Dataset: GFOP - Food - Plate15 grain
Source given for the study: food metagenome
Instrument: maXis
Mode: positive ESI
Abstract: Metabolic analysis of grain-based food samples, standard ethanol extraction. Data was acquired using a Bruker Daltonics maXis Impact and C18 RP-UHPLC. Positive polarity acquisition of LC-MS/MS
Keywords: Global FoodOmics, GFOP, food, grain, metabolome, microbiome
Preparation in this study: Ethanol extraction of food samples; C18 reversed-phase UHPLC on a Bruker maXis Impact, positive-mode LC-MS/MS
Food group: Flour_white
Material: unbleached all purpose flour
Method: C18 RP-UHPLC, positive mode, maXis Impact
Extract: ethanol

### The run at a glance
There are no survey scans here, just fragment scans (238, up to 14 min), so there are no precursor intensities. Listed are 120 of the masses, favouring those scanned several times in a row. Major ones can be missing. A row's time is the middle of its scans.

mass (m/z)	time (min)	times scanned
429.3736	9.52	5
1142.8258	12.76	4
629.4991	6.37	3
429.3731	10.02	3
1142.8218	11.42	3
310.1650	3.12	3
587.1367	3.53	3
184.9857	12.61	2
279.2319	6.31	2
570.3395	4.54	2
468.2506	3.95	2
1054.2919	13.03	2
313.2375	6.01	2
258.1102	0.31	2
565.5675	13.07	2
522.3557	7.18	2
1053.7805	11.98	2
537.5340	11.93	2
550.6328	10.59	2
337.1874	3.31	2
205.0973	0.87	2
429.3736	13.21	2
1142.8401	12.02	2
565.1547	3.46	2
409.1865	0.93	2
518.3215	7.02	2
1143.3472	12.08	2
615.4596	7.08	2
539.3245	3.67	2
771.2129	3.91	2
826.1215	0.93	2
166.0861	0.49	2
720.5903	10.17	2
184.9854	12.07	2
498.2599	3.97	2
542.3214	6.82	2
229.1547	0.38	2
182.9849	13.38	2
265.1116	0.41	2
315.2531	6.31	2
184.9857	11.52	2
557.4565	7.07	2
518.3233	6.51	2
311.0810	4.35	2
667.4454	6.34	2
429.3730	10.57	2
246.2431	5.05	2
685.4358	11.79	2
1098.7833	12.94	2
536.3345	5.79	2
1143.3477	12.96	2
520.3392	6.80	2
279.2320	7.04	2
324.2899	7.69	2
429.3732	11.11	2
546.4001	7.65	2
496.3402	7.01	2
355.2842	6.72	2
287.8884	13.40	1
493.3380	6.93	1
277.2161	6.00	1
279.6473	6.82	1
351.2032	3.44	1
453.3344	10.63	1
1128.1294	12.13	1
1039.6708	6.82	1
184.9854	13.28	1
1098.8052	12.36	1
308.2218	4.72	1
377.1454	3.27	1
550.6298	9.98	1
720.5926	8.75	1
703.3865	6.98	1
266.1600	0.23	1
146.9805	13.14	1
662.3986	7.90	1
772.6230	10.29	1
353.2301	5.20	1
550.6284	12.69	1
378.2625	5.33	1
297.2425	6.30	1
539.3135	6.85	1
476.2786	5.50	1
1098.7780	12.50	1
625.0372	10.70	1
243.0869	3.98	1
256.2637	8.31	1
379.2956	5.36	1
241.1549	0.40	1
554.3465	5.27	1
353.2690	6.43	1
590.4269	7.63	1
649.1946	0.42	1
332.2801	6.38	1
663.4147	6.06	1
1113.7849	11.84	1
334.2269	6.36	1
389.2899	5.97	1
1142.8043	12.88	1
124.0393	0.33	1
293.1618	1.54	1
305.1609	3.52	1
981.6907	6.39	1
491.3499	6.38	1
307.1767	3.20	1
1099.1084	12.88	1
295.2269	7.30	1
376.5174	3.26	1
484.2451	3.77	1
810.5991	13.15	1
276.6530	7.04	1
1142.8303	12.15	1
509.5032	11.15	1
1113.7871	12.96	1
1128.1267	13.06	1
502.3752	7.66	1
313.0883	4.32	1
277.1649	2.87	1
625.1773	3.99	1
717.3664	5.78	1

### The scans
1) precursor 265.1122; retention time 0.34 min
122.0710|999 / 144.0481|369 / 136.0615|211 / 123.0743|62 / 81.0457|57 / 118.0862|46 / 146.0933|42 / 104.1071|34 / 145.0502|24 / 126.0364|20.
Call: Thiamine, C12H17N4OS, [M]+, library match (level 2). SMILES c1(C)ncc(C[n+]2csc(CCO)c2C)c(=N)[nH]1 Regioisomers cannot be ruled out by MS2.
Annotated peaks: 144.0481: C6H10NOS+ | 126.0364: C6H8NS+ | 122.0710: C6H8N3+ from *Cc1cnc(C)[nH]c1=N | 81.0457: C4H5N2+

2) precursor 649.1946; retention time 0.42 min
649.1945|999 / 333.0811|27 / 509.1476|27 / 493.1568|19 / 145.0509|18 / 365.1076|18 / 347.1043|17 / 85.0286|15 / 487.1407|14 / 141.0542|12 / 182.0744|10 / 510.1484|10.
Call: [M+Na]+ of C25H38O18; a weak lead is COc1cc(OC2OC(COC3OC(COC4OC(CO)C(O)C(O)C4O)C(O)C(O)C3O)C(O)C(O)C2O)ccc1O or something close to it.
Candidates for C25H38O18 [M+Na]+, with the chance of each: COc1cc(OC2OC(COC3OC(COC4OC(CO)C(O)C(O)C4O)C(O)C(O)C3O)C(O)C(O)C2O)ccc1O (24%) | COc1cc(O)ccc1OC1OC(COC2OC(COC3OC(CO)C(O)C(O)C3O)C(O)C(O)C2O)C(O)C(O)C1O (15%) | COc1ccc(OC2OC(COC3OC(COC4OC(CO)C(O)C(O)C4O)C(O)C(O)C3O)C(O)C(O)C2O)cc1O (8%) | not listed (53%)
Annotated peaks: 649.1945: precursor | 509.1476: C18H30NaO15+ | 493.1568: C20H29O14+ | 365.1076: C14H21O11+ | 333.0811: C13H17O10+ | 141.0542: C7H9O3+ | 85.0286: C4H5O2+

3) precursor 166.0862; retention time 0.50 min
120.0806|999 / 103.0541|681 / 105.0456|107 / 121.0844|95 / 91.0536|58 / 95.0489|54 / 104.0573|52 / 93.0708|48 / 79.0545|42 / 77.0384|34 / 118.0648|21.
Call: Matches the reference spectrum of Phenylalanine. Formula C9H11NO2, ion [M+H]+, structure NC(Cc1ccccc1)C(=O)O.
Annotated peaks: 120.0806: C8H10N+ phenylalanine immonium | 118.0648: C8H8N+ (CH4O2 lost) | 103.0541: C8H7+ (CH5NO2 lost) | 95.0489: C6H7O+ (C3H5NO lost) | 93.0708: C7H9+ from *Cc1ccccc1 | 91.0536: C7H7+ benzyl/tropylium | 79.0545: C6H7+ from *c1ccccc1

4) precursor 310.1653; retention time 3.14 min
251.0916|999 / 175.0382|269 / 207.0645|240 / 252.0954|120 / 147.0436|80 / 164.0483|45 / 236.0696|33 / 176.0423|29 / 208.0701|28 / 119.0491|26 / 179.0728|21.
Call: [M]+ of Sinapine (C16H24NO5); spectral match. COc1cc(C=CC(=O)OCC[N+](C)(C)C)cc(OC)c1O.
Annotated peaks: 251.0916: C13H15O5+ from *CCOC(=O)C=Cc1cc(OC)c(O)c(OC)c1 | 207.0645: C11H11O4+ from *C(=O)C=Cc1cc(OC)c(O)c(OC)c1 | 147.0436: C9H7O2+ coumaroyl acylium | 119.0491: C8H7O+

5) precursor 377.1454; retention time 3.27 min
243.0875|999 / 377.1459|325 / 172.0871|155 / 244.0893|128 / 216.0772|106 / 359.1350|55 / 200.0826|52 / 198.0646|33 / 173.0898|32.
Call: Level 2: Riboflavin | C17H20N4O6 | [M+H]+ | Cc1cc2nc3c(=O)[nH]c(=O)nc-3n(CC(O)C(O)C(O)CO)c2cc1C.
Annotated peaks: 377.1459: precursor | 359.1350: C17H19N4O5+ (H2O lost) | 243.0875: C12H11N4O2+ from *n1c2nc(=O)[nH]c(=O)c-2nc2cc(C)c(C)cc21 | 200.0826: C11H10N3O+ | 172.0871: C10H10N3+

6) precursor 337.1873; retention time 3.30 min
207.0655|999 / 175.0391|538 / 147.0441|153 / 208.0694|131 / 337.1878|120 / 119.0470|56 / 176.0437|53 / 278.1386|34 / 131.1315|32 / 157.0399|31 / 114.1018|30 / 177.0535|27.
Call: [M+H]+ of C16H24N4O4; best candidate, uncertain: Sinapoylagmatine, COc1cc(C=CC(=O)NCCCCN=C(N)N)cc(OC)c1O.
Candidates for C16H24N4O4 [M+H]+, with the chance of each: Sinapoylagmatine, COc1cc(C=CC(=O)NCCCCN=C(N)N)cc(OC)c1O (66%) | not listed (34%)
Annotated peaks: 337.1878: precursor | 207.0655: C11H11O4+ | 175.0391: C10H7O3+ | 147.0441: C9H7O2+

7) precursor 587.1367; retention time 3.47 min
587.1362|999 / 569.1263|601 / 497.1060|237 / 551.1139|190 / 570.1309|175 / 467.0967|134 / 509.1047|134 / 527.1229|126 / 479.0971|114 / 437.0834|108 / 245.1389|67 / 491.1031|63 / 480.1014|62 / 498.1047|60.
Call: [M+Na]+ of C26H28O14; best candidate, uncertain: Schaftoside, O=c1cc(-c2ccc(O)cc2)oc2c(C3OCC(O)C(O)C3O)c(O)c(C3OC(CO)C(O)C(O)C3O)c(O)c12.
Candidates for C26H28O14 [M+Na]+, with the chance of each: Schaftoside, O=c1cc(-c2ccc(O)cc2)oc2c(C3OCC(O)C(O)C3O)c(O)c(C3OC(CO)C(O)C(O)C3O)c(O)c12 (60%) | Isoschaftoside, O=c1cc(-c2ccc(O)cc2)oc2c(C3OC(CO)C(O)C(O)C3O)c(O)c(C3OCC(O)C(O)C3O)c(O)c12 (11%) | COc1ccc(-c2cc(=O)c3c(O)c(C4OCC(O)C(O)C4O)c(O)c(C4OCC(O)C(O)C4O)c3o2)cc1O (3%) | not listed (26%)
Annotated peaks: 587.1362: precursor | 569.1263: C26H26NaO13+ (H2O lost) | 509.1047: C24H22NaO11+ (C2H6O3 lost) | 497.1060: C23H22NaO11+ (C3H6O3 lost) | 480.1014: C23H21NaO10+• | 479.0971: C25H19O10+ | 467.0967: C24H19O10+ | 437.0834: C21H18NaO9+ | 245.1389: C12H21O5+

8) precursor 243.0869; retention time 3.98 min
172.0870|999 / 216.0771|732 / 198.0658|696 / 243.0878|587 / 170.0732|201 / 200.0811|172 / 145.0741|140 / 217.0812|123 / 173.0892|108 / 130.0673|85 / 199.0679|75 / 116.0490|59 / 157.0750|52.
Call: C12H10N4O2, seen as [M+H]+. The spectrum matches lumichrome, Cc1cc2nc3[nH]c(=O)[nH]c(=O)c3nc2cc1C (MSI level 2). Stereochemistry is not determined.
Annotated peaks: 243.0878: precursor | 216.0771: C11H10N3O2+ (HCN lost) | 200.0811: C11H10N3O+ (HNCO lost) | 198.0658: C11H8N3O+ (CH3NO lost) | 172.0870: C10H10N3+ (C2HNO2 lost)

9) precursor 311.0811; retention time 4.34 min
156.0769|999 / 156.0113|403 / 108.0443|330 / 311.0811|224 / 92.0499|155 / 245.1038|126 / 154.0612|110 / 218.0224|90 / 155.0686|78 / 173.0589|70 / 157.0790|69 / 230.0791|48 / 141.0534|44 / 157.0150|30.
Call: [M+H]+ of C12H14N4O4S, probably Sulfadimethoxine, COc1cc(NS(=O)(=O)c2ccc(N)cc2)nc(OC)n1. Class: Benzene and substituted derivatives.
Candidates for C12H14N4O4S [M+H]+, with the chance of each: Sulfadimethoxine, COc1cc(NS(=O)(=O)c2ccc(N)cc2)nc(OC)n1 (79%) | sulphamoprine, COc1cc(OC)nc(NS(=O)(=O)c2ccc(N)cc2)n1 (9%) | Sulfadoxine, COc1ncnc(NS(=O)(=O)c2ccc(N)cc2)c1OC (5%) | not listed (7%)
Annotated peaks: 311.0811: precursor | 245.1038: C12H13N4O2+ (H2O2S lost) | 218.0224: C6H8N3O4S+ from *S(=O)(=O)Nc1cc(OC)nc(OC)n1 | 156.0769: C6H10N3O2+ from *Nc1cc(OC)nc(OC)n1 | 156.0113: C6H6NO2S+ from *S(=O)(=O)c1ccc(N)cc1 | 154.0612: C6H8N3O2+ from *Nc1cc(OC)nc(OC)n1 | 108.0443: C6H6NO+ | 92.0499: C6H6N+ from *c1ccc(N)cc1

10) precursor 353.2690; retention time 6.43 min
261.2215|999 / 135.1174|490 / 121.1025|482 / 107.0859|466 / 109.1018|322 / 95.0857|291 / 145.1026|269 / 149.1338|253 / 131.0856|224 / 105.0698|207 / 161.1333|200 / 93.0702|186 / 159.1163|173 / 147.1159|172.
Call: Tentatively the lipid MG 18:3 (C21H36O4, [M+H]+).
Annotated peaks: 261.2215: C18H29O+ (C3H8O3 lost) | 161.1333: C12H17+ | 159.1163: C12H15+ | 147.1159: C11H15+ | 135.1174: C10H15+ | 131.0856: C10H11+ | 109.1018: C8H13+ | 107.0859: C8H11+ | 105.0698: C8H9+ | 95.0857: C7H11+ | 93.0702: C7H9+

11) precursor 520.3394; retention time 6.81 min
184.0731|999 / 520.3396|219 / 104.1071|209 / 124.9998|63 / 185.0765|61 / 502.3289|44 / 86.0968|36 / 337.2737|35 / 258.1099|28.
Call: LPC 18:2, C26H50NO7P, [M+H]+; lysophosphatidylcholine by its class-specific fragments. The chain is known only by its carbons and double bonds.
Annotated peaks: 520.3396: precursor | 502.3289: C26H49NO6P+ (H2O lost) | 184.0731: C5H15NO4P+ | 124.9998: C2H6O4P+ | 104.1071: C5H14NO+

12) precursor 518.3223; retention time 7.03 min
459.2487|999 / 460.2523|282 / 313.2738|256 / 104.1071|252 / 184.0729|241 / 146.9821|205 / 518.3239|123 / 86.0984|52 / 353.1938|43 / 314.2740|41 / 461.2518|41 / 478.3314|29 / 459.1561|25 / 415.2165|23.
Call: Tentative: LPC 16:0 (C24H50NO7P, [M+Na]+).
Annotated peaks: 518.3239: precursor | 459.2487: C21H41NaO7P+ (C3H9N lost) | 313.2738: C19H37O3+ | 146.9821: C2H5NaO4P+ | 104.1071: C5H14NO+

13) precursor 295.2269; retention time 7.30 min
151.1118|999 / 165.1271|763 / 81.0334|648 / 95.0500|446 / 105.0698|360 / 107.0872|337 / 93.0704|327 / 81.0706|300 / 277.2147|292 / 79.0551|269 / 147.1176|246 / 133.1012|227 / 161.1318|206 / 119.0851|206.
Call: Tentatively the lipid FA 18:3;O (C18H30O3, [M+H]+).
Annotated peaks: 165.1271: C11H17O+ | 161.1318: C12H17+ | 151.1118: C10H15O+ | 147.1176: C11H15+ | 133.1012: C10H13+ | 119.0851: C9H11+ | 105.0698: C8H9+ | 95.0500: C6H7O+ | 93.0704: C7H9+ | 81.0706: C6H9+ | 81.0334: C5H5O+ | 79.0551: C6H7+

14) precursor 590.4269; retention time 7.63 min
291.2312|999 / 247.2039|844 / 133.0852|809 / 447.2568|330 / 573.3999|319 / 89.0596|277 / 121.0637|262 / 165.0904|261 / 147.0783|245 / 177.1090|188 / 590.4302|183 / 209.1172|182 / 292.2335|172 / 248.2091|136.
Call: [M+NH4]+ of C31H56O9; a weak lead is CCCCCCCCCc1ccc(OCCOCCOCCOCCOCCOCCOCCOCCO)cc1 or something close to it. Class: Benzene and substituted derivatives.
Candidates for C31H56O9 [M+NH4]+, with the chance of each: CCCCCCC(C)(C)c1ccc(OCCOCCOCCOCCOCCOCCOCCOCCO)cc1 (19%) | CCCCCCCCCc1ccc(OCCOCCOCCOCCOCCOCCOCCOCCO)cc1 (19%) | not listed (62%)
Annotated peaks: 590.4302: precursor | 573.3999: C31H57O9+ (NH3 lost) | 291.2312: C19H31O2+ | 209.1172: C12H17O3+ | 165.0904: C10H13O2+

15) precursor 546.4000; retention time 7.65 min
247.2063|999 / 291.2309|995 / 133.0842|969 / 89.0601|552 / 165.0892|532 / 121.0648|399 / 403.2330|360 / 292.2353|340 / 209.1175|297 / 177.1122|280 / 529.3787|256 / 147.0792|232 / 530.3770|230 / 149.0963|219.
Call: [M+NH4]+ of C29H52O8; a weak lead is CCCCCCCCCc1ccc(OCCOCCOCCOCCOCCOCCOCCO)cc1 or something close to it.

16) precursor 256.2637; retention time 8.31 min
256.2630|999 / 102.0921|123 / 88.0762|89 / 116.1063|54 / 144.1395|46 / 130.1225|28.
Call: Likely Palmitamide, CCCCCCCCCCCCCCCC(N)=O or a close isomer (C16H33NO, [M+H]+).
Annotated peaks: 256.2630: precursor | 130.1225: C7H16NO+ | 116.1063: C6H14NO+ | 102.0921: C5H12NO+ | 88.0762: C4H10NO+

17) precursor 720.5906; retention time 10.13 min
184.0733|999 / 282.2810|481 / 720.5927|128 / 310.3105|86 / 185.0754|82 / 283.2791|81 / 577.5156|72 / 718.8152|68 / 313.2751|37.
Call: Lipid: PC O-32:0 (C40H82NO7P, [M+H]+). Only the total of carbons and double bonds is known.
Annotated peaks: 720.5927: precursor | 310.3105: C20H40NO+ | 184.0733: C5H15NO4P+

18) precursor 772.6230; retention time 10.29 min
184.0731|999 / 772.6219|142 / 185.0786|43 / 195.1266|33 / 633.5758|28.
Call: Tentatively the lipid PC O-36:2 (C44H86NO7P, [M+H]+).
Annotated peaks: 772.6219: precursor | 184.0731: C5H15NO4P+

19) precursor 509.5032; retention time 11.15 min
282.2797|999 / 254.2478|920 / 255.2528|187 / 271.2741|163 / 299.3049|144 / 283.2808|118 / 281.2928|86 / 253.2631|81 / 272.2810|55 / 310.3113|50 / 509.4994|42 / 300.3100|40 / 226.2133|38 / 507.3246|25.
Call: [M+H]+ of C32H64N2O2; a weak lead is N-[2-(tetradecanoylamino)ethyl]hexadecanamide, CCCCCCCCCCCCCCCC(=O)NCCNC(=O)CCCCCCCCCCCCC or something close to it.
Annotated peaks: 509.4994: precursor | 310.3113: C20H40NO+ | 299.3049: C18H39N2O+ | 282.2797: C18H36NO+ | 271.2741: C16H35N2O+ | 254.2478: C16H32NO+ | 253.2631: C16H33N2+

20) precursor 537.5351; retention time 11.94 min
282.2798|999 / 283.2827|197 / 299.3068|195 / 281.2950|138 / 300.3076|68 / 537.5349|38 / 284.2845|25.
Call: [M+H]+ of C34H68N2O2; a weak lead is N-[2-(hexadecanoylamino)ethyl]hexadecanamide, CCCCCCCCCCCCCCCC(=O)NCCNC(=O)CCCCCCCCCCCCCCC or something close to it.
Annotated peaks: 537.5349: precursor | 299.3068: C18H39N2O+ | 282.2798: C18H36NO+ | 281.2950: C18H37N2+

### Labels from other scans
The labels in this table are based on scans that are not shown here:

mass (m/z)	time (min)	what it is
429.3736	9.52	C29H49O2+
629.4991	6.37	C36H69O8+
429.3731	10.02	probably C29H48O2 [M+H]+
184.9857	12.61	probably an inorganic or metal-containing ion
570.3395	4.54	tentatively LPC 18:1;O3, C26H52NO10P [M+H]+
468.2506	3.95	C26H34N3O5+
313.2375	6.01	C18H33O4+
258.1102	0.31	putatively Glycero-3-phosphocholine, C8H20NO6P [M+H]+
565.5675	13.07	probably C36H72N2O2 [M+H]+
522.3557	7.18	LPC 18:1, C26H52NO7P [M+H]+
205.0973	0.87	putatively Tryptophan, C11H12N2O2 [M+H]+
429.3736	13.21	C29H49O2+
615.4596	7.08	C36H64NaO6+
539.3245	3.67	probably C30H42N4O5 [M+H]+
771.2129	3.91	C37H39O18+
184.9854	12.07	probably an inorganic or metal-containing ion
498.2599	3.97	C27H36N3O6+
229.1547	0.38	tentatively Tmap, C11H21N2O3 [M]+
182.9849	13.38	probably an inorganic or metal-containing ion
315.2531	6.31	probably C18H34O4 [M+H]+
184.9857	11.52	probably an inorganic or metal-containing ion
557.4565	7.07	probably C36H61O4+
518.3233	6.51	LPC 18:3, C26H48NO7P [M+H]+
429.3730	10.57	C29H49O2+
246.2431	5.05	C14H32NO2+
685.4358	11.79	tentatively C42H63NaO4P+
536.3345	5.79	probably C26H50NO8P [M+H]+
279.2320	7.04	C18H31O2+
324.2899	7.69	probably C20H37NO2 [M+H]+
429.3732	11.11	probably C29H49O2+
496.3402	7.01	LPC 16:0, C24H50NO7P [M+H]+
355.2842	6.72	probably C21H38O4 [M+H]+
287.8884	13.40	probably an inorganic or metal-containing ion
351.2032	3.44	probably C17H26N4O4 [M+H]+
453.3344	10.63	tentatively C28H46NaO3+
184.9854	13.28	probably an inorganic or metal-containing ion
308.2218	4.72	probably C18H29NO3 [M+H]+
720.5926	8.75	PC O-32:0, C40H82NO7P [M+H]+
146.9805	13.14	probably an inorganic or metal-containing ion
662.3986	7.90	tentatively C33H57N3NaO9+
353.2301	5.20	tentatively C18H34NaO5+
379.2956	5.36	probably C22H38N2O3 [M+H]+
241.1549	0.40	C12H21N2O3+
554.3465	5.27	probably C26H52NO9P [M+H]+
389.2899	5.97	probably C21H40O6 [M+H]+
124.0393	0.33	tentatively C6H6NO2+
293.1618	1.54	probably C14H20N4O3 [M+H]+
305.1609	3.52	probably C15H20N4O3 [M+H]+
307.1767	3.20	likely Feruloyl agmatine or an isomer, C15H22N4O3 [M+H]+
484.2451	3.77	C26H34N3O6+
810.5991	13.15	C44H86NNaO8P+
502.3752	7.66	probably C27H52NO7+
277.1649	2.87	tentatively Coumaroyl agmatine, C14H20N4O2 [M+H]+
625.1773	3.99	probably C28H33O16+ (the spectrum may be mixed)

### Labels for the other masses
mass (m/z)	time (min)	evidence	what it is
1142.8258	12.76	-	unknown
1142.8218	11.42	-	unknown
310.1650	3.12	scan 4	putatively Sinapine, C16H24NO5 [M]+
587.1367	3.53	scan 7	tentatively Schaftoside, C26H28O14 [M+Na]+
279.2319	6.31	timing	probably [M+H-2H2O]+ of the molecule that gives 315.2531 (C18H34O4)
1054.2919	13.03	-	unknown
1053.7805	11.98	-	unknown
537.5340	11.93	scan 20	tentatively N-[2-(hexadecanoylamino)ethyl]hexadecanamide or an isomer, C34H68N2O2 [M+H]+, usually a lab contaminant
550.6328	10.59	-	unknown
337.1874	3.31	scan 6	tentatively Sinapoylagmatine, C16H24N4O4 [M+H]+
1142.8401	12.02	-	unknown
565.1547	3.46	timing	probably [M+H]+ of the molecule that gives 587.1367 (tentatively Schaftoside)
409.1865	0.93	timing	probably [2M+H]+ of the molecule that gives 205.0973 (putatively Tryptophan)
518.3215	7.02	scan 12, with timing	probably [M+Na]+ of the molecule that gives 496.3402 (LPC 16:0)
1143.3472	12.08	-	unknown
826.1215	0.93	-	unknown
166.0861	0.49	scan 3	putatively Phenylalanine, C9H11NO2 [M+H]+
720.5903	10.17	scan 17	PC O-32:0, C40H82NO7P [M+H]+
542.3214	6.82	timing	probably [M+Na]+ of the molecule that gives 520.3392 (LPC 18:2)
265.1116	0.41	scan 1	putatively Thiamine, C12H17N4OS [M]+
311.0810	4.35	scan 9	likely Sulfadimethoxine, C12H14N4O4S [M+H]+, often an added standard
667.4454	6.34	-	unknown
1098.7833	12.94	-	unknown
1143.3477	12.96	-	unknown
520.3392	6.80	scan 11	LPC 18:2, C26H50NO7P [M+H]+
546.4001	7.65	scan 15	tentatively CCCCCCCCCc1ccc(OCCOCCOCCOCCOCCOCCOCCO)cc1 or an isomer, C29H52O8 [M+NH4]+, usually a lab contaminant
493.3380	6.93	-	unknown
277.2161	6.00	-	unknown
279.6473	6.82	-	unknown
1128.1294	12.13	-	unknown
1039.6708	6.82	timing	probably [2M+H]+ of the molecule that gives 520.3392 (LPC 18:2)
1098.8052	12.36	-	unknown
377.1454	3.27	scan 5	putatively Riboflavin, C17H20N4O6 [M+H]+
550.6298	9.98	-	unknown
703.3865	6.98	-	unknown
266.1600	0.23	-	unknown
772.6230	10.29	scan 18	tentatively PC O-36:2, C44H86NO7P [M+H]+
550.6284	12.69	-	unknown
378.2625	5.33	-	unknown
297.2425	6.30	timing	probably [M+H-H2O]+ of the molecule that gives 315.2531 (C18H34O4)
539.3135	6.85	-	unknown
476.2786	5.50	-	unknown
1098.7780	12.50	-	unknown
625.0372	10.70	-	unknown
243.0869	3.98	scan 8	putatively lumichrome, C12H10N4O2 [M+H]+
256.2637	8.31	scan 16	likely Palmitamide or an isomer, C16H33NO [M+H]+, usually a lab contaminant
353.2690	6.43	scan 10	tentatively MG 18:3, C21H36O4 [M+H]+
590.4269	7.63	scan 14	tentatively CCCCCCCCCc1ccc(OCCOCCOCCOCCOCCOCCOCCOCCO)cc1 or an isomer, C31H56O9 [M+NH4]+, usually a lab contaminant
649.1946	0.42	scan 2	tentatively COc1cc(OC2OC(COC3OC(COC4OC(CO)C(O)C(O)C4O)C(O)C(O)C3O)C(O)C(O)C2O)ccc1O or an isomer, C25H38O18 [M+Na]+
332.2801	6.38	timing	probably [M+NH4]+ of the molecule that gives 315.2531 (C18H34O4)
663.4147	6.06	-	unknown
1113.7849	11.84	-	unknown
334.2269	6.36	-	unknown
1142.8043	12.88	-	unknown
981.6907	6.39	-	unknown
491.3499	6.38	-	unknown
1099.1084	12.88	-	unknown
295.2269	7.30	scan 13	tentatively FA 18:3;O, C18H30O3 [M+H]+
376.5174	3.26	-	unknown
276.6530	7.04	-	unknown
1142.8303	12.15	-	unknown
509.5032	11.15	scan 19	tentatively N-[2-(tetradecanoylamino)ethyl]hexadecanamide or an isomer, C32H64N2O2 [M+H]+, usually a lab contaminant
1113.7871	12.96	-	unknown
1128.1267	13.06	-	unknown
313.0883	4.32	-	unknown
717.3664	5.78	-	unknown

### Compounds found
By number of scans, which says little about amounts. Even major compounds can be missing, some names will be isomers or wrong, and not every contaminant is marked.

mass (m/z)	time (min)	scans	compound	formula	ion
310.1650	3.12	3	putatively Sinapine	C16H24NO5	[M]+
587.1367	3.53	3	tentatively Schaftoside	C26H28O14	[M+Na]+
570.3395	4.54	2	tentatively LPC 18:1;O3	C26H52NO10P	[M+H]+
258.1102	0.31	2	putatively Glycero-3-phosphocholine	C8H20NO6P	[M+H]+
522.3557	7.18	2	LPC 18:1	C26H52NO7P	[M+H]+
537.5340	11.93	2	tentatively N-[2-(hexadecanoylamino)ethyl]hexadecanamide or an isomer, usually a lab contaminant	C34H68N2O2	[M+H]+
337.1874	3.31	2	tentatively Sinapoylagmatine	C16H24N4O4	[M+H]+
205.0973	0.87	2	putatively Tryptophan	C11H12N2O2	[M+H]+
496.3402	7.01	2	LPC 16:0	C24H50NO7P	[M+H]+
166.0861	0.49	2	putatively Phenylalanine	C9H11NO2	[M+H]+
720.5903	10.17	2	PC O-32:0	C40H82NO7P	[M+H]+
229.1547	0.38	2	tentatively Tmap	C11H21N2O3	[M]+
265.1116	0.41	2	putatively Thiamine	C12H17N4OS	[M]+
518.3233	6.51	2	LPC 18:3	C26H48NO7P	[M+H]+
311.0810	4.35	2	likely Sulfadimethoxine, often an added standard	C12H14N4O4S	[M+H]+
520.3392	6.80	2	LPC 18:2	C26H50NO7P	[M+H]+
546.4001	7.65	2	tentatively CCCCCCCCCc1ccc(OCCOCCOCCOCCOCCOCCOCCO)cc1 or an isomer, usually a lab contaminant	C29H52O8	[M+NH4]+
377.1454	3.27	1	putatively Riboflavin	C17H20N4O6	[M+H]+
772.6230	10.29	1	tentatively PC O-36:2	C44H86NO7P	[M+H]+
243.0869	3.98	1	putatively lumichrome	C12H10N4O2	[M+H]+
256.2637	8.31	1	likely Palmitamide or an isomer, usually a lab contaminant	C16H33NO	[M+H]+
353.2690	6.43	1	tentatively MG 18:3	C21H36O4	[M+H]+
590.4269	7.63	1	tentatively CCCCCCCCCc1ccc(OCCOCCOCCOCCOCCOCCOCCOCCO)cc1 or an isomer, usually a lab contaminant	C31H56O9	[M+NH4]+
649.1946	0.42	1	tentatively COc1cc(OC2OC(COC3OC(COC4OC(CO)C(O)C(O)C4O)C(O)C(O)C3O)C(O)C(O)C2O)ccc1O or an isomer	C25H38O18	[M+Na]+
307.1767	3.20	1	likely Feruloyl agmatine or an isomer	C15H22N4O3	[M+H]+
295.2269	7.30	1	tentatively FA 18:3;O	C18H30O3	[M+H]+
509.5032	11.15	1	tentatively N-[2-(tetradecanoylamino)ethyl]hexadecanamide or an isomer, usually a lab contaminant	C32H64N2O2	[M+H]+
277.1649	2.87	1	tentatively Coumaroyl agmatine	C14H20N4O2	[M+H]+